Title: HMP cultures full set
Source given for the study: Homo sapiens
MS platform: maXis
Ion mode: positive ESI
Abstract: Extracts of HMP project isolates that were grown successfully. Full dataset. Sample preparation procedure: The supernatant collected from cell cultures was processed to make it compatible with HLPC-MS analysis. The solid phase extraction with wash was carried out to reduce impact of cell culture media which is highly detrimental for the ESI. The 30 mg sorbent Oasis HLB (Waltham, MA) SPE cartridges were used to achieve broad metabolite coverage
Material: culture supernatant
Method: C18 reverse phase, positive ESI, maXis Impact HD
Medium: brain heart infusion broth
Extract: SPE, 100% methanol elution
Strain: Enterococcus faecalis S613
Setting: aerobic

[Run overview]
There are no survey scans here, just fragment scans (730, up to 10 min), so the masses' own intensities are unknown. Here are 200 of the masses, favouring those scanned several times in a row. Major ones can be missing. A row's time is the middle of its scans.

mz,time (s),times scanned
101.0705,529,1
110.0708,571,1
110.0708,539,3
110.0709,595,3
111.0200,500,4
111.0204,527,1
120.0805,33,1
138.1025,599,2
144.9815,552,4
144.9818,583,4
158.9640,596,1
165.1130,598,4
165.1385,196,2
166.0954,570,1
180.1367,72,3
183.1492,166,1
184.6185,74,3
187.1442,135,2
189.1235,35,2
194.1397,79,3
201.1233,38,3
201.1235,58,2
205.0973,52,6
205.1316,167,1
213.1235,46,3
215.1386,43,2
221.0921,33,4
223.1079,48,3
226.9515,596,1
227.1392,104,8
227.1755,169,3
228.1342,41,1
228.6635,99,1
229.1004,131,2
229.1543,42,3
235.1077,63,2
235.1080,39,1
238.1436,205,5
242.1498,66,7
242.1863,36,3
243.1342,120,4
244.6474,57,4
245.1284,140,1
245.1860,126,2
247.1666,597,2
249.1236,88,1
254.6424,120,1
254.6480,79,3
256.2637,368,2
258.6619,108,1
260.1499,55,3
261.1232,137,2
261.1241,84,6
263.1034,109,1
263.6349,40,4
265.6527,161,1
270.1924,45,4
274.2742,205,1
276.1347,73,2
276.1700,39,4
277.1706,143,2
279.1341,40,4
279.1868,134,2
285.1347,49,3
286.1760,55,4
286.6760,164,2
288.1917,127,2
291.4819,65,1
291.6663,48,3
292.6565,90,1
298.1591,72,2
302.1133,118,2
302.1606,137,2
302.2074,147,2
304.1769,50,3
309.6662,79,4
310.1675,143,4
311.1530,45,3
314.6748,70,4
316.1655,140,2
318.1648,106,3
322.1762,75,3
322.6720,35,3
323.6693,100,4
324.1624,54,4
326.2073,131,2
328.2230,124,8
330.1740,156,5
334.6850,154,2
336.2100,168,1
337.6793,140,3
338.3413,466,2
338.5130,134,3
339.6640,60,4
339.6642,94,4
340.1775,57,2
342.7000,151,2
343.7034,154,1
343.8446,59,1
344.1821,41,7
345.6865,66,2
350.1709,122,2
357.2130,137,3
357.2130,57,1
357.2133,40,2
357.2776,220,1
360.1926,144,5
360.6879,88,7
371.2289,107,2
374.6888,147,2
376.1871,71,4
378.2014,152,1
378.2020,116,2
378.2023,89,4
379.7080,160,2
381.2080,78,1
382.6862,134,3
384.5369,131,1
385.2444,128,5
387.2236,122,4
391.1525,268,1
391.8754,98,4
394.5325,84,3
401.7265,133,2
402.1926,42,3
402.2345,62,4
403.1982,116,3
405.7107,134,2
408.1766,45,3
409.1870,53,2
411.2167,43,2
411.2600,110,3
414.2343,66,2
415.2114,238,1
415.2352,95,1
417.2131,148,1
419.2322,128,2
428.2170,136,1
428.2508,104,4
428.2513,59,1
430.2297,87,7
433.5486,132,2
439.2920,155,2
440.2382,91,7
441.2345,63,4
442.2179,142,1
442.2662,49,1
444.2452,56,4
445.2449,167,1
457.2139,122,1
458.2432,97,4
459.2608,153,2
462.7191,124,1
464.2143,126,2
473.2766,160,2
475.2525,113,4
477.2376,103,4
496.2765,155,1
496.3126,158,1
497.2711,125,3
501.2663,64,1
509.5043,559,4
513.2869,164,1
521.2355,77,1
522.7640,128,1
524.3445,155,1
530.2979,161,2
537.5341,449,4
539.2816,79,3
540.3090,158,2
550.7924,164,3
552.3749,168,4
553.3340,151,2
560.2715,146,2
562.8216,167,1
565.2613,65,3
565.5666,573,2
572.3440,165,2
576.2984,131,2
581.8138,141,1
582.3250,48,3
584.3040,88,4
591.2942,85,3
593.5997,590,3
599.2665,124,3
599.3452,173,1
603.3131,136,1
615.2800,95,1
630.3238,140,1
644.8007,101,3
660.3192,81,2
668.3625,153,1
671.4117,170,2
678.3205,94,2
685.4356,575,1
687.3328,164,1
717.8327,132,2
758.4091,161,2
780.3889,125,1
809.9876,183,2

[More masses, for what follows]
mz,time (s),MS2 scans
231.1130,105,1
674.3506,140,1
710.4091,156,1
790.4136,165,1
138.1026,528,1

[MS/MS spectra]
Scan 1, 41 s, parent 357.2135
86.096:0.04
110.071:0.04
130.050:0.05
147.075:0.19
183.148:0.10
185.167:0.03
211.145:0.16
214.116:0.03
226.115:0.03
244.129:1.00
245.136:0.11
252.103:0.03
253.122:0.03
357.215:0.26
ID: [M+H]+ of C16H28N4O5; a weak lead is Ile-Pro-Gln, CCC(C)C(N)C(=O)N1CCCC1C(=O)NC(CCC(N)=O)C(=O)O or something close to it.
Candidates for C16H28N4O5 [M+H]+, with the chance of each: Ile-Pro-Gln, CCC(C)C(N)C(=O)N1CCCC1C(=O)NC(CCC(N)=O)C(=O)O 0.26; Leu-Pro-Gln, CC(C)CC(N)C(=O)N1CCCC1C(=O)NC(CCC(N)=O)C(=O)O 0.15; none of these 0.59
Annotated peaks: m/z 357.215 C16H29N4O5+ (precursor); m/z 244.129 C10H18N3O4+; m/z 183.148 C10H19N2O+; m/z 147.075 C5H11N2O3+; m/z 130.050 C5H8NO3+; m/z 110.071 C5H8N3+

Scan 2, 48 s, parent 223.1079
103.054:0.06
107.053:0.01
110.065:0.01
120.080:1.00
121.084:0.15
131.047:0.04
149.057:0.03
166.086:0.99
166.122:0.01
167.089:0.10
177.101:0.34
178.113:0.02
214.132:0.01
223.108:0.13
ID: [M+H]+ of Glycyl-L-phenylalanine (C11H14N2O3); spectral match. NCC(=O)NC(Cc1ccccc1)C(=O)O. Belongs to Carboxylic acids and derivatives.
Annotated peaks: m/z 223.108 C11H15N2O3+ (precursor); m/z 177.101 C10H13N2O+; m/z 166.086 C9H12NO2+ from *NC(Cc1ccccc1)C(=O)O; m/z 120.080 C8H10N+ phenylalanine immonium; m/z 103.054 C8H7+

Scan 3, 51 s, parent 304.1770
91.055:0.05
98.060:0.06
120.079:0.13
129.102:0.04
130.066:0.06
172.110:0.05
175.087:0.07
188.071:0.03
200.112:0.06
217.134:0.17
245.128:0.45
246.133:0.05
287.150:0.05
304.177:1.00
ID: [M+H]+ of C15H21N5O2; probably N=C(N)NCCCC1NC(=O)C(Cc2ccccc2)NC1=O or a near isomer. Likely class: Carboxylic acids and derivatives.
Annotated peaks: m/z 304.177 C15H22N5O2+ (precursor); m/z 287.150 C15H19N4O2+; m/z 245.128 C14H17N2O2+; m/z 217.134 C13H17N2O+; m/z 188.071 C11H10NO2+; m/z 175.087 C10H11N2O+; m/z 130.066 C9H8N+; m/z 129.102 C6H13N2O+; m/z 120.079 C8H10N+; m/z 98.060 C5H8NO+; m/z 91.055 C7H7+

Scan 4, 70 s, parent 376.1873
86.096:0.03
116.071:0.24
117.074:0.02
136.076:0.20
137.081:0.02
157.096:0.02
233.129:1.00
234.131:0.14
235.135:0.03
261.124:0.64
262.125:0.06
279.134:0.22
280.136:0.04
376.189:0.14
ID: [M+H]+ of C19H25N3O5; probably Pro-Tyr-Pro, O=C(NC(Cc1ccc(O)cc1)C(=O)N1CCCC1C(=O)O)C1CCCN1 or a near isomer.
Annotated peaks: m/z 376.189 C19H26N3O5+ (precursor); m/z 279.134 C14H19N2O4+; m/z 261.124 C14H17N2O3+; m/z 233.129 C13H17N2O2+; m/z 136.076 C8H10NO+; m/z 116.071 C5H10NO2+

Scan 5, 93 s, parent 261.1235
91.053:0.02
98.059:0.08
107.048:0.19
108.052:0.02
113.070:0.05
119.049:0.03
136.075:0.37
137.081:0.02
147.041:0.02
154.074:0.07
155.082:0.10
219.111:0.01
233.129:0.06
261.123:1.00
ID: Level 3: C14H16N2O3 | [M+H]+ | cyclo(tyrosyl-prolyl) or isomer | O=C1C(Cc2ccc(O)cc2)N=C(O)C2CCCN12. Class: Organic acids and derivatives / Carboxylic acids and derivatives.
Annotated peaks: m/z 261.123 C14H17N2O3+ (precursor); m/z 233.129 C13H17N2O2+; m/z 155.082 C7H11N2O2+; m/z 154.074 C7H10N2O2+•; m/z 136.075 C8H10NO+; m/z 119.049 C8H7O+; m/z 113.070 C5H9N2O+; m/z 107.048 C7H7O+; m/z 98.059 C5H8NO+

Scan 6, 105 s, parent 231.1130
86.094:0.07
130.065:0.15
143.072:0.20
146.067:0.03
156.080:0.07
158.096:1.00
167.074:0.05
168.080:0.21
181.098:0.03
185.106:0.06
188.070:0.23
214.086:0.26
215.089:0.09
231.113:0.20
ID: Level 3: C13H14N2O2 | [M+H]+ | Tetrahydroharman-3-carboxylic acid or isomer | CC1NC(C(=O)O)Cc2c1[nH]c1ccccc21. Compound class: Alkaloids and derivatives > Harmala alkaloids.
Annotated peaks: m/z 231.113 C13H15N2O2+ (precursor); m/z 214.086 C13H12NO2+; m/z 188.070 C11H10NO2+; m/z 168.080 C12H10N+; m/z 158.096 C11H12N+; m/z 143.072 C10H9N+•; m/z 130.065 C9H8N+

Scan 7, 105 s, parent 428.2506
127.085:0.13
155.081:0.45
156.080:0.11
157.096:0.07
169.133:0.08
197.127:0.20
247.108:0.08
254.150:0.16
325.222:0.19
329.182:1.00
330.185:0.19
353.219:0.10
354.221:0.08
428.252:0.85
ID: [M+H]+ of C19H33N5O6; probably CC(C)C(N)C(=O)N1CCCC1C(=O)NCC(=O)NC(C(=O)NCC(=O)O)C(C)C or a near isomer. Likely class: Polypeptides.
Annotated peaks: m/z 428.252 C19H34N5O6+ (precursor); m/z 353.219 C17H29N4O4+; m/z 325.222 C16H29N4O3+; m/z 254.150 C12H20N3O3+; m/z 197.127 C10H17N2O2+; m/z 169.133 C9H17N2O+; m/z 157.096 C7H13N2O2+; m/z 156.080 C11H10N+; m/z 155.081 C7H11N2O2+; m/z 127.085 C6H11N2O+

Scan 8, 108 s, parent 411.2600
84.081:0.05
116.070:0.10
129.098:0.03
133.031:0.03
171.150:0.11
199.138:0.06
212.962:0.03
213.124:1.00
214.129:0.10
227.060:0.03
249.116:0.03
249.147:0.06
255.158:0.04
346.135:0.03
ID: [M+H]+ of C20H34N4O5; probably CC(C)C(N)C(=O)NC(C(=O)N1CCCC1C(=O)N1CCCC1C(=O)O)C(C)C or a near isomer. Likely class: Polypeptides.
Annotated peaks: m/z 255.158 C14H23O4+; m/z 213.124 C10H17N2O3+; m/z 171.150 C9H19N2O+; m/z 116.070 C5H10NO2+; m/z 84.081 C5H10N+

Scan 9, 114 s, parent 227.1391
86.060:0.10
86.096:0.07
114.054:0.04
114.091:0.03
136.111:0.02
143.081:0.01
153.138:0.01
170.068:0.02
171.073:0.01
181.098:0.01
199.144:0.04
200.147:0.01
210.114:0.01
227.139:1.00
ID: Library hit: cyclo(L-Leu-L-4-Hyp); C11H18N2O3; [M+H]+; CC(C)CC1NC(=O)C2CC(O)CN2C1=O. Stereochemistry is not determined. (Carboxylic acids and derivatives).
Annotated peaks: m/z 227.139 C11H19N2O3+ (precursor); m/z 199.144 C10H19N2O2+; m/z 153.138 C9H17N2+; m/z 143.081 C6H11N2O2+; m/z 136.111 C9H14N+; m/z 114.091 C6H12NO+; m/z 114.054 C5H8NO2+; m/z 86.096 C5H12N+; m/z 86.060 C4H8NO+

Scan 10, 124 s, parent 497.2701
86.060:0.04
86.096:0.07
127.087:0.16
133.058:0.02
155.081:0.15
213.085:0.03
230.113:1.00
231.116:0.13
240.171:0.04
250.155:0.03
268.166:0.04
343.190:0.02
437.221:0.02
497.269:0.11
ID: [M+H]+ of C22H36N6O7; a weak lead is CCC(C)C(NC(=O)C1CCCN1C(=O)CN)C(=O)N1CCCC1C(=O)NC(CC(N)=O)C(=O)O or something close to it. Likely class: Polypeptides.
Annotated peaks: m/z 497.269 C22H37N6O7+ (precursor); m/z 230.113 C9H16N3O4+; m/z 155.081 C7H11N2O2+; m/z 127.087 C6H11N2O+; m/z 86.096 C5H12N+; m/z 86.060 C4H8NO+

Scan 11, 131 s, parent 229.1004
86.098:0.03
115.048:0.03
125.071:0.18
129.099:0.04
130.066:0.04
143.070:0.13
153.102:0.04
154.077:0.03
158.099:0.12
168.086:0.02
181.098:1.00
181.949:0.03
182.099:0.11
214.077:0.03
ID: [M+H]+ of C10H16N2O2S; a weak lead is cyclo(methionylpropyl), CSCCC1NC(=O)C2CCCN2C1=O or something close to it. Likely class: Carboxylic acids and derivatives.
Annotated peaks: m/z 181.098 C9H13N2O2+; m/z 158.099 C8H16NS+; m/z 153.102 C8H13N2O+; m/z 130.066 C9H8N+; m/z 125.071 C6H9N2O+

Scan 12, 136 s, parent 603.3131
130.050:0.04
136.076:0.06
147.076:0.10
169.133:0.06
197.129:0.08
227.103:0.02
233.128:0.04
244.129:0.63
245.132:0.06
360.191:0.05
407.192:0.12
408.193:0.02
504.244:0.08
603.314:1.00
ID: [M+H]+ of C29H42N6O8; probably CC(C)C(N)C(=O)N1CCCC1C(=O)NC(Cc1ccc(O)cc1)C(=O)N1CCCC1C(=O)NC(CCC(N)=O)C(=O)O or a near isomer. Likely class: Polypeptides.
Annotated peaks: m/z 603.314 C29H43N6O8+ (precursor); m/z 504.244 C24H34N5O7+; m/z 360.191 C19H26N3O4+; m/z 244.129 C10H18N3O4+; m/z 233.128 C13H17N2O2+; m/z 197.129 C10H17N2O2+; m/z 169.133 C9H17N2O+; m/z 147.076 C5H11N2O3+; m/z 136.076 C8H10NO+; m/z 130.050 C5H8NO3+

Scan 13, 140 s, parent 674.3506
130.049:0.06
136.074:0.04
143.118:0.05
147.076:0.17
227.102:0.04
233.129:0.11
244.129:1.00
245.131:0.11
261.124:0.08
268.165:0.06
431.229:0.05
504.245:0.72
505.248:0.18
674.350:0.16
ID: [M+H]+ of C32H47N7O9; a weak lead is CC(N)C(=O)NC(C(=O)N1CCCC1C(=O)NC(Cc1ccc(O)cc1)C(=O)N1CCCC1C(=O)NC(CCC(N)=O)C(=O)O)C(C)C or something close to it.
Annotated peaks: m/z 674.350 C32H48N7O9+ (precursor); m/z 268.165 C13H22N3O3+; m/z 261.124 C14H17N2O3+; m/z 233.129 C13H17N2O2+; m/z 147.076 C5H11N2O3+; m/z 143.118 C7H15N2O+; m/z 130.049 C5H8NO3+

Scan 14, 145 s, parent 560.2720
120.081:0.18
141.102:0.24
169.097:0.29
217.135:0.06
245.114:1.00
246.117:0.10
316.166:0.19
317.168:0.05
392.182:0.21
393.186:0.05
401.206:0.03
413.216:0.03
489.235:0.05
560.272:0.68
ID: [M+H]+ of C27H37N5O8; probably CC(N)C(=O)N1CCCC1C(=O)NC(Cc1ccccc1)C(=O)N1CCCC1C(=O)NC(CCC(=O)O)C(=O)O or a near isomer. Likely class: Polypeptides.
Annotated peaks: m/z 560.272 C27H38N5O8+ (precursor); m/z 489.235 C24H33N4O7+; m/z 245.114 C10H17N2O5+; m/z 169.097 C8H13N2O2+; m/z 141.102 C7H13N2O+; m/z 120.081 C8H10N+

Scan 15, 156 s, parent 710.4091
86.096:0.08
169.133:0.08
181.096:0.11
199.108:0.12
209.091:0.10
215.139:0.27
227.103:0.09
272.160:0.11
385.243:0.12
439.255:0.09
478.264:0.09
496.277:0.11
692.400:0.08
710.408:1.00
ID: [M+H]+ of C33H55N7O10; a weak lead is CC(C)CC(NC(=O)C(NC(=O)C1CCCN1C(=O)C(N)CCC(=O)O)C(C)C)C(=O)NCC(=O)N1CCCC1C(=O)NC(C(=O)O)C(C)C or something close to it.
Annotated peaks: m/z 710.408 C33H56N7O10+ (precursor); m/z 692.400 C33H54N7O9+; m/z 496.277 C23H38N5O7+; m/z 215.139 C10H19N2O3+; m/z 209.091 C10H13N2O3+; m/z 199.108 C9H15N2O3+; m/z 181.096 C9H13N2O2+; m/z 169.133 C9H17N2O+; m/z 86.096 C5H12N+

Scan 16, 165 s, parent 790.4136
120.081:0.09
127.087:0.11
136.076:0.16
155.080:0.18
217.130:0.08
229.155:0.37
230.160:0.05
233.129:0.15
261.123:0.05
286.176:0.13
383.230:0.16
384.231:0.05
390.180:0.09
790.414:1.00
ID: [M+H]+ of C41H55N7O9; a weak lead is CCC(C)C(NC(=O)C1CCCN1C(=O)CNC(=O)C1CCCN1C(=O)C(Cc1ccccc1)NC(=O)C1CCCN1C(=O)C(N)Cc1ccc(O)cc1)C(=O)O or something close to it.
Annotated peaks: m/z 790.414 C41H56N7O9+ (precursor); m/z 390.180 C23H24N3O3+; m/z 261.123 C14H17N2O3+; m/z 233.129 C13H17N2O2+; m/z 229.155 C11H21N2O3+; m/z 155.080 C7H11N2O2+; m/z 136.076 C8H10NO+; m/z 127.087 C6H11N2O+; m/z 120.081 C8H10N+

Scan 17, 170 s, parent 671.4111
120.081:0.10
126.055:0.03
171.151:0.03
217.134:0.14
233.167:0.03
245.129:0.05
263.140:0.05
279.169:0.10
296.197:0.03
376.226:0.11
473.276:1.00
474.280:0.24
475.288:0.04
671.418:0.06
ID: [M+H]+ of C35H54N6O7; a weak lead is CC(C)CC(NC(=O)C(Cc1ccccc1)NC(=O)C1CCCN1C(=O)C1CCCN1C(=O)C(NC(=O)C(N)C(C)C)C(C)C)C(=O)O or something close to it. Likely class: Polypeptides.
Annotated peaks: m/z 671.418 C35H55N6O7+ (precursor); m/z 473.276 C25H37N4O5+; m/z 376.226 C25H30NO2+; m/z 279.169 C15H23N2O3+; m/z 245.129 C14H17N2O2+; m/z 217.134 C13H17N2O+; m/z 120.081 C8H10N+

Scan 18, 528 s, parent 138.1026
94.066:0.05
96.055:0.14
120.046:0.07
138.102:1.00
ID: [M+H]+ of C7H11N3; best candidate, uncertain: Isaxonine, CC(C)Nc1ncccn1. Likely class: Organonitrogen compounds.
Candidates for C7H11N3 [M+H]+, with the chance of each: Isaxonine, CC(C)Nc1ncccn1 0.52; 5-methyl-4,5,6,7-tetrahydro-1H-pyrazolo[5,4-b]pyridine, CC1CNc2[nH]ncc2C1 0.04; 5-methyl-4,5,6,7-tetrahydro-2H-benzotriazole, CC1CCc2n[nH]nc2C1 0.03; none of these 0.41
Annotated peaks: m/z 138.102 C7H12N3+ (precursor); m/z 96.055 C4H6N3+; m/z 94.066 C6H8N+

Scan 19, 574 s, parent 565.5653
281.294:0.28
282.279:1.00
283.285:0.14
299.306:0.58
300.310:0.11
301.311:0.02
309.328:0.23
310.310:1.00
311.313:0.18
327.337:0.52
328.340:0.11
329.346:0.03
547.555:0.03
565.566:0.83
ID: [M+H]+ of C36H72N2O2; probably N-[2-(hexadecanoylamino)ethyl]octadecanamide, CCCCCCCCCCCCCCCCCC(=O)NCCNC(=O)CCCCCCCCCCCCCCC or a near isomer. Likely class: Fatty Acyls.
Annotated peaks: m/z 565.566 C36H73N2O2+ (precursor); m/z 327.337 C20H43N2O+; m/z 310.310 C20H40NO+; m/z 299.306 C18H39N2O+; m/z 282.279 C18H36NO+; m/z 281.294 C18H37N2+

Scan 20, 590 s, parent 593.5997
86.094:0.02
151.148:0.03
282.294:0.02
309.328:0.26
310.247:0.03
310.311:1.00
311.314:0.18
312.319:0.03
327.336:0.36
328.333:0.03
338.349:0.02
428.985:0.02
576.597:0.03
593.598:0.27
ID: [M+H]+ of C38H76N2O2; probably CCCCCCCCCCCCCCCCCC(=O)NCCNC(=O)CCCCCCCCCCCCCCCCC or a near isomer. Likely class: Fatty Acyls.
Annotated peaks: m/z 593.598 C38H77N2O2+ (precursor); m/z 327.336 C20H43N2O+; m/z 310.311 C20H40NO+

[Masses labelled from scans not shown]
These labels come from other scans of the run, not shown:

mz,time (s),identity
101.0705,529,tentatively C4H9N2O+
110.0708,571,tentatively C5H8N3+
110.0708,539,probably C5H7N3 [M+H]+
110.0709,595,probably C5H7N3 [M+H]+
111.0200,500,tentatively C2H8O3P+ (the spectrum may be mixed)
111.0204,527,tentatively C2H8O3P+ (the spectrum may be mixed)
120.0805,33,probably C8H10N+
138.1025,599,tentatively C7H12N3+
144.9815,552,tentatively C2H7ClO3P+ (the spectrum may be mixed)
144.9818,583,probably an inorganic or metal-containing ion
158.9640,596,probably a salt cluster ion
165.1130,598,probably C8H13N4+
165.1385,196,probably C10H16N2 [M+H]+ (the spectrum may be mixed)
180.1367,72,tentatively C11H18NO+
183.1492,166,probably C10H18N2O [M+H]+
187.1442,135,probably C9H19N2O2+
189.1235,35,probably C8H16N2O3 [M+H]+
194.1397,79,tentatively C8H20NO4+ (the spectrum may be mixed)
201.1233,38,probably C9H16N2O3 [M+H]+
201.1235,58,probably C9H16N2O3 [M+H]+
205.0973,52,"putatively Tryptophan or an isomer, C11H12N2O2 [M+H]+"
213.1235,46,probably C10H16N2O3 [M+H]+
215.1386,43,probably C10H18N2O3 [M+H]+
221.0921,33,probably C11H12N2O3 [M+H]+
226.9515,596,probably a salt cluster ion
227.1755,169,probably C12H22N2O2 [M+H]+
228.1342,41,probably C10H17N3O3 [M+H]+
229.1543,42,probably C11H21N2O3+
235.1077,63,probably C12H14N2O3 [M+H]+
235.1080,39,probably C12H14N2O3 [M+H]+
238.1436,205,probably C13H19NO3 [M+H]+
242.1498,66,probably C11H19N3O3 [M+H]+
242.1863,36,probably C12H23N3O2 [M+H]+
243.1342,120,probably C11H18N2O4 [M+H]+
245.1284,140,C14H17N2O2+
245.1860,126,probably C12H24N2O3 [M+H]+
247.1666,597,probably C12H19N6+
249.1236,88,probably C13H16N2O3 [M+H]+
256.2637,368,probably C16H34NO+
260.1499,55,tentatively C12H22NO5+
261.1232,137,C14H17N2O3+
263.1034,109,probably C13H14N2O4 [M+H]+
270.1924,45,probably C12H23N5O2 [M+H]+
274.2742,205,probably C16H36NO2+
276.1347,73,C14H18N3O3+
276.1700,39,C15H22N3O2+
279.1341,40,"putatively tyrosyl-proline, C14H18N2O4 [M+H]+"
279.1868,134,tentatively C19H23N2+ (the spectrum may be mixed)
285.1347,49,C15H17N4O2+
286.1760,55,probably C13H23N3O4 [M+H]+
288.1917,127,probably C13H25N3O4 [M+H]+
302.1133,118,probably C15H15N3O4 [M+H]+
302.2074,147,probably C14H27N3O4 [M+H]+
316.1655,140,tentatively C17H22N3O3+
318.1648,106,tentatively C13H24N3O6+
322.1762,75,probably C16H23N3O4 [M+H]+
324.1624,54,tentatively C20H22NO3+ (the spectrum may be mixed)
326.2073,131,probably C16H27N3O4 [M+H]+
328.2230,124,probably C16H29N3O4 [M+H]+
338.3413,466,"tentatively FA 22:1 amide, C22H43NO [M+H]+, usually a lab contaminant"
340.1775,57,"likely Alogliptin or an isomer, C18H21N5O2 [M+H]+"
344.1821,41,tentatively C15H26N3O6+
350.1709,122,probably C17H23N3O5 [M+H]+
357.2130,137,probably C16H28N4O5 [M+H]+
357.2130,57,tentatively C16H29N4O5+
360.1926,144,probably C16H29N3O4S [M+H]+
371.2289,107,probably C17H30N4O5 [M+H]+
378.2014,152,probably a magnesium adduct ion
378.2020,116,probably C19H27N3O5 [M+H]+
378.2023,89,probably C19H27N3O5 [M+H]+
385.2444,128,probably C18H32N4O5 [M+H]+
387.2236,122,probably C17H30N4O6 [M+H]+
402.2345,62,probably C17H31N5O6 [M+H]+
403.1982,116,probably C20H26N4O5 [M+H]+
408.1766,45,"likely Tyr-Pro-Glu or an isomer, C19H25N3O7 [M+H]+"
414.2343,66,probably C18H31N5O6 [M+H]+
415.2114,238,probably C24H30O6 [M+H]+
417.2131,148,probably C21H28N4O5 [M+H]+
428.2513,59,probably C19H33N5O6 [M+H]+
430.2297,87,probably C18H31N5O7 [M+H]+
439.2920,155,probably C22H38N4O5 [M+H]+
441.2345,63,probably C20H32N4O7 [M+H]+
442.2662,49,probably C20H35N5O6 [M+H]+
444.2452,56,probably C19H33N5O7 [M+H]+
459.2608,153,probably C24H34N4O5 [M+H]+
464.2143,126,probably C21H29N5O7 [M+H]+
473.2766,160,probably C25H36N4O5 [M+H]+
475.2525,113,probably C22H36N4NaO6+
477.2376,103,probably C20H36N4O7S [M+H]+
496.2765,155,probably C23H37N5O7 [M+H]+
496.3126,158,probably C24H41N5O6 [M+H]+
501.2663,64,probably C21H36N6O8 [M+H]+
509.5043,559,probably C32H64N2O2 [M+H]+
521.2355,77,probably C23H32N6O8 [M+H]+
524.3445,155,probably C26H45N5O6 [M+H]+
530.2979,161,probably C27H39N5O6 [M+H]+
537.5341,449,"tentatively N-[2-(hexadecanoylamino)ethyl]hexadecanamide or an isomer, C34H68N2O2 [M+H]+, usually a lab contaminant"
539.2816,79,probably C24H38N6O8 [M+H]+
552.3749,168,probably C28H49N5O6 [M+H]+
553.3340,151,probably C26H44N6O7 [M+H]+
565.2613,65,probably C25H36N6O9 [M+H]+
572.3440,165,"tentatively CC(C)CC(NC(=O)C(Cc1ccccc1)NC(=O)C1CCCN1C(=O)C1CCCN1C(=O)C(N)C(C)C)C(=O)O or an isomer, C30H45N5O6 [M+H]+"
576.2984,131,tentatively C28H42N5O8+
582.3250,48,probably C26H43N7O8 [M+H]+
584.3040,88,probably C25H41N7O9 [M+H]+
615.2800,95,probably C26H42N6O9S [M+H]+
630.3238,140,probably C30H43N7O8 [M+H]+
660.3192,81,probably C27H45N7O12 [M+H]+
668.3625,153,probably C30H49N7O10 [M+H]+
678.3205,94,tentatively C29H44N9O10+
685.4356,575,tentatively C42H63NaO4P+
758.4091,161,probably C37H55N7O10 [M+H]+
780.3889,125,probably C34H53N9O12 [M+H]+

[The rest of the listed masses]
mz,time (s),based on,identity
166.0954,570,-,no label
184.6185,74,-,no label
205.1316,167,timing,probably [M+Na]+ of the molecule that gives 183.1492 (C10H18N2O)
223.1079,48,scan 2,"putatively Glycyl-L-phenylalanine, C11H14N2O3 [M+H]+"
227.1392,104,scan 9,"putatively cyclo(L-Leu-L-4-Hyp) or an isomer, C11H18N2O3 [M+H]+"
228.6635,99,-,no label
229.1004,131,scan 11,"tentatively cyclo(methionylpropyl) or an isomer, C10H16N2O2S [M+H]+"
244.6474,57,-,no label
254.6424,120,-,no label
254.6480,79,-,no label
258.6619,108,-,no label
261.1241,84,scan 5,"tentatively cyclo(tyrosyl-prolyl) or an isomer, C14H16N2O3 [M+H]+"
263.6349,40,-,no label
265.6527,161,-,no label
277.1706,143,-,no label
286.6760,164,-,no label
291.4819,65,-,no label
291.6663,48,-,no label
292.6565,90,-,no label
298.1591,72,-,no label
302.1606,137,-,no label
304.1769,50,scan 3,"likely N=C(N)NCCCC1NC(=O)C(Cc2ccccc2)NC1=O or an isomer, C15H21N5O2 [M+H]+"
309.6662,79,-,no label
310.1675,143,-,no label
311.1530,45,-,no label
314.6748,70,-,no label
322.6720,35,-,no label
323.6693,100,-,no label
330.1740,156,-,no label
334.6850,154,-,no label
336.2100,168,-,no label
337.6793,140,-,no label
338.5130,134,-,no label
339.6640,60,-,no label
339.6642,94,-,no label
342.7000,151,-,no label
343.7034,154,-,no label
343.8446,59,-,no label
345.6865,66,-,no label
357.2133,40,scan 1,"tentatively Ile-Pro-Gln or an isomer, C16H28N4O5 [M+H]+"
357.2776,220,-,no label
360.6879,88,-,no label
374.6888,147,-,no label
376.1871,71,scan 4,"likely Pro-Tyr-Pro or an isomer, C19H25N3O5 [M+H]+"
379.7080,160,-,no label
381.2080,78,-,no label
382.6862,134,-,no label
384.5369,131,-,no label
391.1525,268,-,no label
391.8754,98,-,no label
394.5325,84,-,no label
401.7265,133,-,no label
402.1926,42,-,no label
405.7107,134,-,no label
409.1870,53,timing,probably [2M+H]+ of the molecule that gives 205.0973 (putatively Tryptophan or an isomer)
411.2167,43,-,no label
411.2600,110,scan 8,"likely CC(C)C(N)C(=O)NC(C(=O)N1CCCC1C(=O)N1CCCC1C(=O)O)C(C)C or an isomer, C20H34N4O5 [M+H]+"
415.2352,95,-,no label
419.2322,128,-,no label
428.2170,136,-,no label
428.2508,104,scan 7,"likely CC(C)C(N)C(=O)N1CCCC1C(=O)NCC(=O)NC(C(=O)NCC(=O)O)C(C)C or an isomer, C19H33N5O6 [M+H]+"
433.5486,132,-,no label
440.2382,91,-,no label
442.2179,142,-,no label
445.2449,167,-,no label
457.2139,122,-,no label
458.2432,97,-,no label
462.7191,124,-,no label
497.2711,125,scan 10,"tentatively CCC(C)C(NC(=O)C1CCCN1C(=O)CN)C(=O)N1CCCC1C(=O)NC(CC(N)=O)C(=O)O or an isomer, C22H36N6O7 [M+H]+"
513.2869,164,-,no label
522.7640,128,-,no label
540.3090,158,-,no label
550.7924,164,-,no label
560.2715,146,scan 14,"likely CC(N)C(=O)N1CCCC1C(=O)NC(Cc1ccccc1)C(=O)N1CCCC1C(=O)NC(CCC(=O)O)C(=O)O or an isomer, C27H37N5O8 [M+H]+"
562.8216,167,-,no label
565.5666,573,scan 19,"likely N-[2-(hexadecanoylamino)ethyl]octadecanamide or an isomer, C36H72N2O2 [M+H]+, usually a lab contaminant"
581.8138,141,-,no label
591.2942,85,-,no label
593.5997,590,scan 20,"likely CCCCCCCCCCCCCCCCCC(=O)NCCNC(=O)CCCCCCCCCCCCCCCCC or an isomer, C38H76N2O2 [M+H]+, usually a lab contaminant"
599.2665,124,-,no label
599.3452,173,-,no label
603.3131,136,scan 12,"likely CC(C)C(N)C(=O)N1CCCC1C(=O)NC(Cc1ccc(O)cc1)C(=O)N1CCCC1C(=O)NC(CCC(N)=O)C(=O)O or an isomer, C29H42N6O8 [M+H]+"
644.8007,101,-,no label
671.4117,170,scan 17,"tentatively CC(C)CC(NC(=O)C(Cc1ccccc1)NC(=O)C1CCCN1C(=O)C1CCCN1C(=O)C(NC(=O)C(N)C(C)C)C(C)C)C(=O)O or an isomer, C35H54N6O7 [M+H]+"
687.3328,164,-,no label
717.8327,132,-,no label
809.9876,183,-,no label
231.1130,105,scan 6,"tentatively Tetrahydroharman-3-carboxylic acid or an isomer, C13H14N2O2 [M+H]+"
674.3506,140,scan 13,"tentatively CC(N)C(=O)NC(C(=O)N1CCCC1C(=O)NC(Cc1ccc(O)cc1)C(=O)N1CCCC1C(=O)NC(CCC(N)=O)C(=O)O)C(C)C or an isomer, C32H47N7O9 [M+H]+"
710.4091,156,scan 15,"tentatively CC(C)CC(NC(=O)C(NC(=O)C1CCCN1C(=O)C(N)CCC(=O)O)C(C)C)C(=O)NCC(=O)N1CCCC1C(=O)NC(C(=O)O)C(C)C or an isomer, C33H55N7O10 [M+H]+"
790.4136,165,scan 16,"tentatively CCC(C)C(NC(=O)C1CCCN1C(=O)CNC(=O)C1CCCN1C(=O)C(Cc1ccccc1)NC(=O)C1CCCN1C(=O)C(N)Cc1ccc(O)cc1)C(=O)O or an isomer, C41H55N7O9 [M+H]+"
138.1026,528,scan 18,"tentatively Isaxonine, C7H11N3 [M+H]+"

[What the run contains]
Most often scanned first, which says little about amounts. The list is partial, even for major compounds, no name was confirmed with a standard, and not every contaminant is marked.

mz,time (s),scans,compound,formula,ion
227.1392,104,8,putatively cyclo(L-Leu-L-4-Hyp) or an isomer,C11H18N2O3,[M+H]+
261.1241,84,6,tentatively cyclo(tyrosyl-prolyl) or an isomer,C14H16N2O3,[M+H]+
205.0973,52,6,putatively Tryptophan or an isomer,C11H12N2O2,[M+H]+
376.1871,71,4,likely Pro-Tyr-Pro or an isomer,C19H25N3O5,[M+H]+
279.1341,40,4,putatively tyrosyl-proline,C14H18N2O4,[M+H]+
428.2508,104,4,likely CC(C)C(N)C(=O)N1CCCC1C(=O)NCC(=O)NC(C(=O)NCC(=O)O)C(C)C or an isomer,C19H33N5O6,[M+H]+
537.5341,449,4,"tentatively N-[2-(hexadecanoylamino)ethyl]hexadecanamide or an isomer, usually a lab contaminant",C34H68N2O2,[M+H]+
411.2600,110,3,likely CC(C)C(N)C(=O)NC(C(=O)N1CCCC1C(=O)N1CCCC1C(=O)O)C(C)C or an isomer,C20H34N4O5,[M+H]+
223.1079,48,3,putatively Glycyl-L-phenylalanine,C11H14N2O3,[M+H]+
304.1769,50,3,likely N=C(N)NCCCC1NC(=O)C(Cc2ccccc2)NC1=O or an isomer,C15H21N5O2,[M+H]+
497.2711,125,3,tentatively CCC(C)C(NC(=O)C1CCCN1C(=O)CN)C(=O)N1CCCC1C(=O)NC(CC(N)=O)C(=O)O or an isomer,C22H36N6O7,[M+H]+
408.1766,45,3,likely Tyr-Pro-Glu or an isomer,C19H25N3O7,[M+H]+
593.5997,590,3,"likely CCCCCCCCCCCCCCCCCC(=O)NCCNC(=O)CCCCCCCCCCCCCCCCC or an isomer, usually a lab contaminant",C38H76N2O2,[M+H]+
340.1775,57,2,likely Alogliptin or an isomer,C18H21N5O2,[M+H]+
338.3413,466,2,"tentatively FA 22:1 amide, usually a lab contaminant",C22H43NO,[M+H]+
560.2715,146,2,likely CC(N)C(=O)N1CCCC1C(=O)NC(Cc1ccccc1)C(=O)N1CCCC1C(=O)NC(CCC(=O)O)C(=O)O or an isomer,C27H37N5O8,[M+H]+
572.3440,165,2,tentatively CC(C)CC(NC(=O)C(Cc1ccccc1)NC(=O)C1CCCN1C(=O)C1CCCN1C(=O)C(N)C(C)C)C(=O)O or an isomer,C30H45N5O6,[M+H]+
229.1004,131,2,tentatively cyclo(methionylpropyl) or an isomer,C10H16N2O2S,[M+H]+
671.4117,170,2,tentatively CC(C)CC(NC(=O)C(Cc1ccccc1)NC(=O)C1CCCN1C(=O)C1CCCN1C(=O)C(NC(=O)C(N)C(C)C)C(C)C)C(=O)O or an isomer,C35H54N6O7,[M+H]+
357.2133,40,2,tentatively Ile-Pro-Gln or an isomer,C16H28N4O5,[M+H]+
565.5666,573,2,"likely N-[2-(hexadecanoylamino)ethyl]octadecanamide or an isomer, usually a lab contaminant",C36H72N2O2,[M+H]+
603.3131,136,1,likely CC(C)C(N)C(=O)N1CCCC1C(=O)NC(Cc1ccc(O)cc1)C(=O)N1CCCC1C(=O)NC(CCC(N)=O)C(=O)O or an isomer,C29H42N6O8,[M+H]+
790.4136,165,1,tentatively CCC(C)C(NC(=O)C1CCCN1C(=O)CNC(=O)C1CCCN1C(=O)C(Cc1ccccc1)NC(=O)C1CCCN1C(=O)C(N)Cc1ccc(O)cc1)C(=O)O or an isomer,C41H55N7O9,[M+H]+
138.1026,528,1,tentatively Isaxonine,C7H11N3,[M+H]+
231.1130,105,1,tentatively Tetrahydroharman-3-carboxylic acid or an isomer,C13H14N2O2,[M+H]+
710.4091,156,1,tentatively CC(C)CC(NC(=O)C(NC(=O)C1CCCN1C(=O)C(N)CCC(=O)O)C(C)C)C(=O)NCC(=O)N1CCCC1C(=O)NC(C(=O)O)C(C)C or an isomer,C33H55N7O10,[M+H]+
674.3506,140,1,tentatively CC(N)C(=O)NC(C(=O)N1CCCC1C(=O)NC(Cc1ccc(O)cc1)C(=O)N1CCCC1C(=O)NC(CCC(N)=O)C(=O)O)C(C)C or an isomer,C32H47N7O9,[M+H]+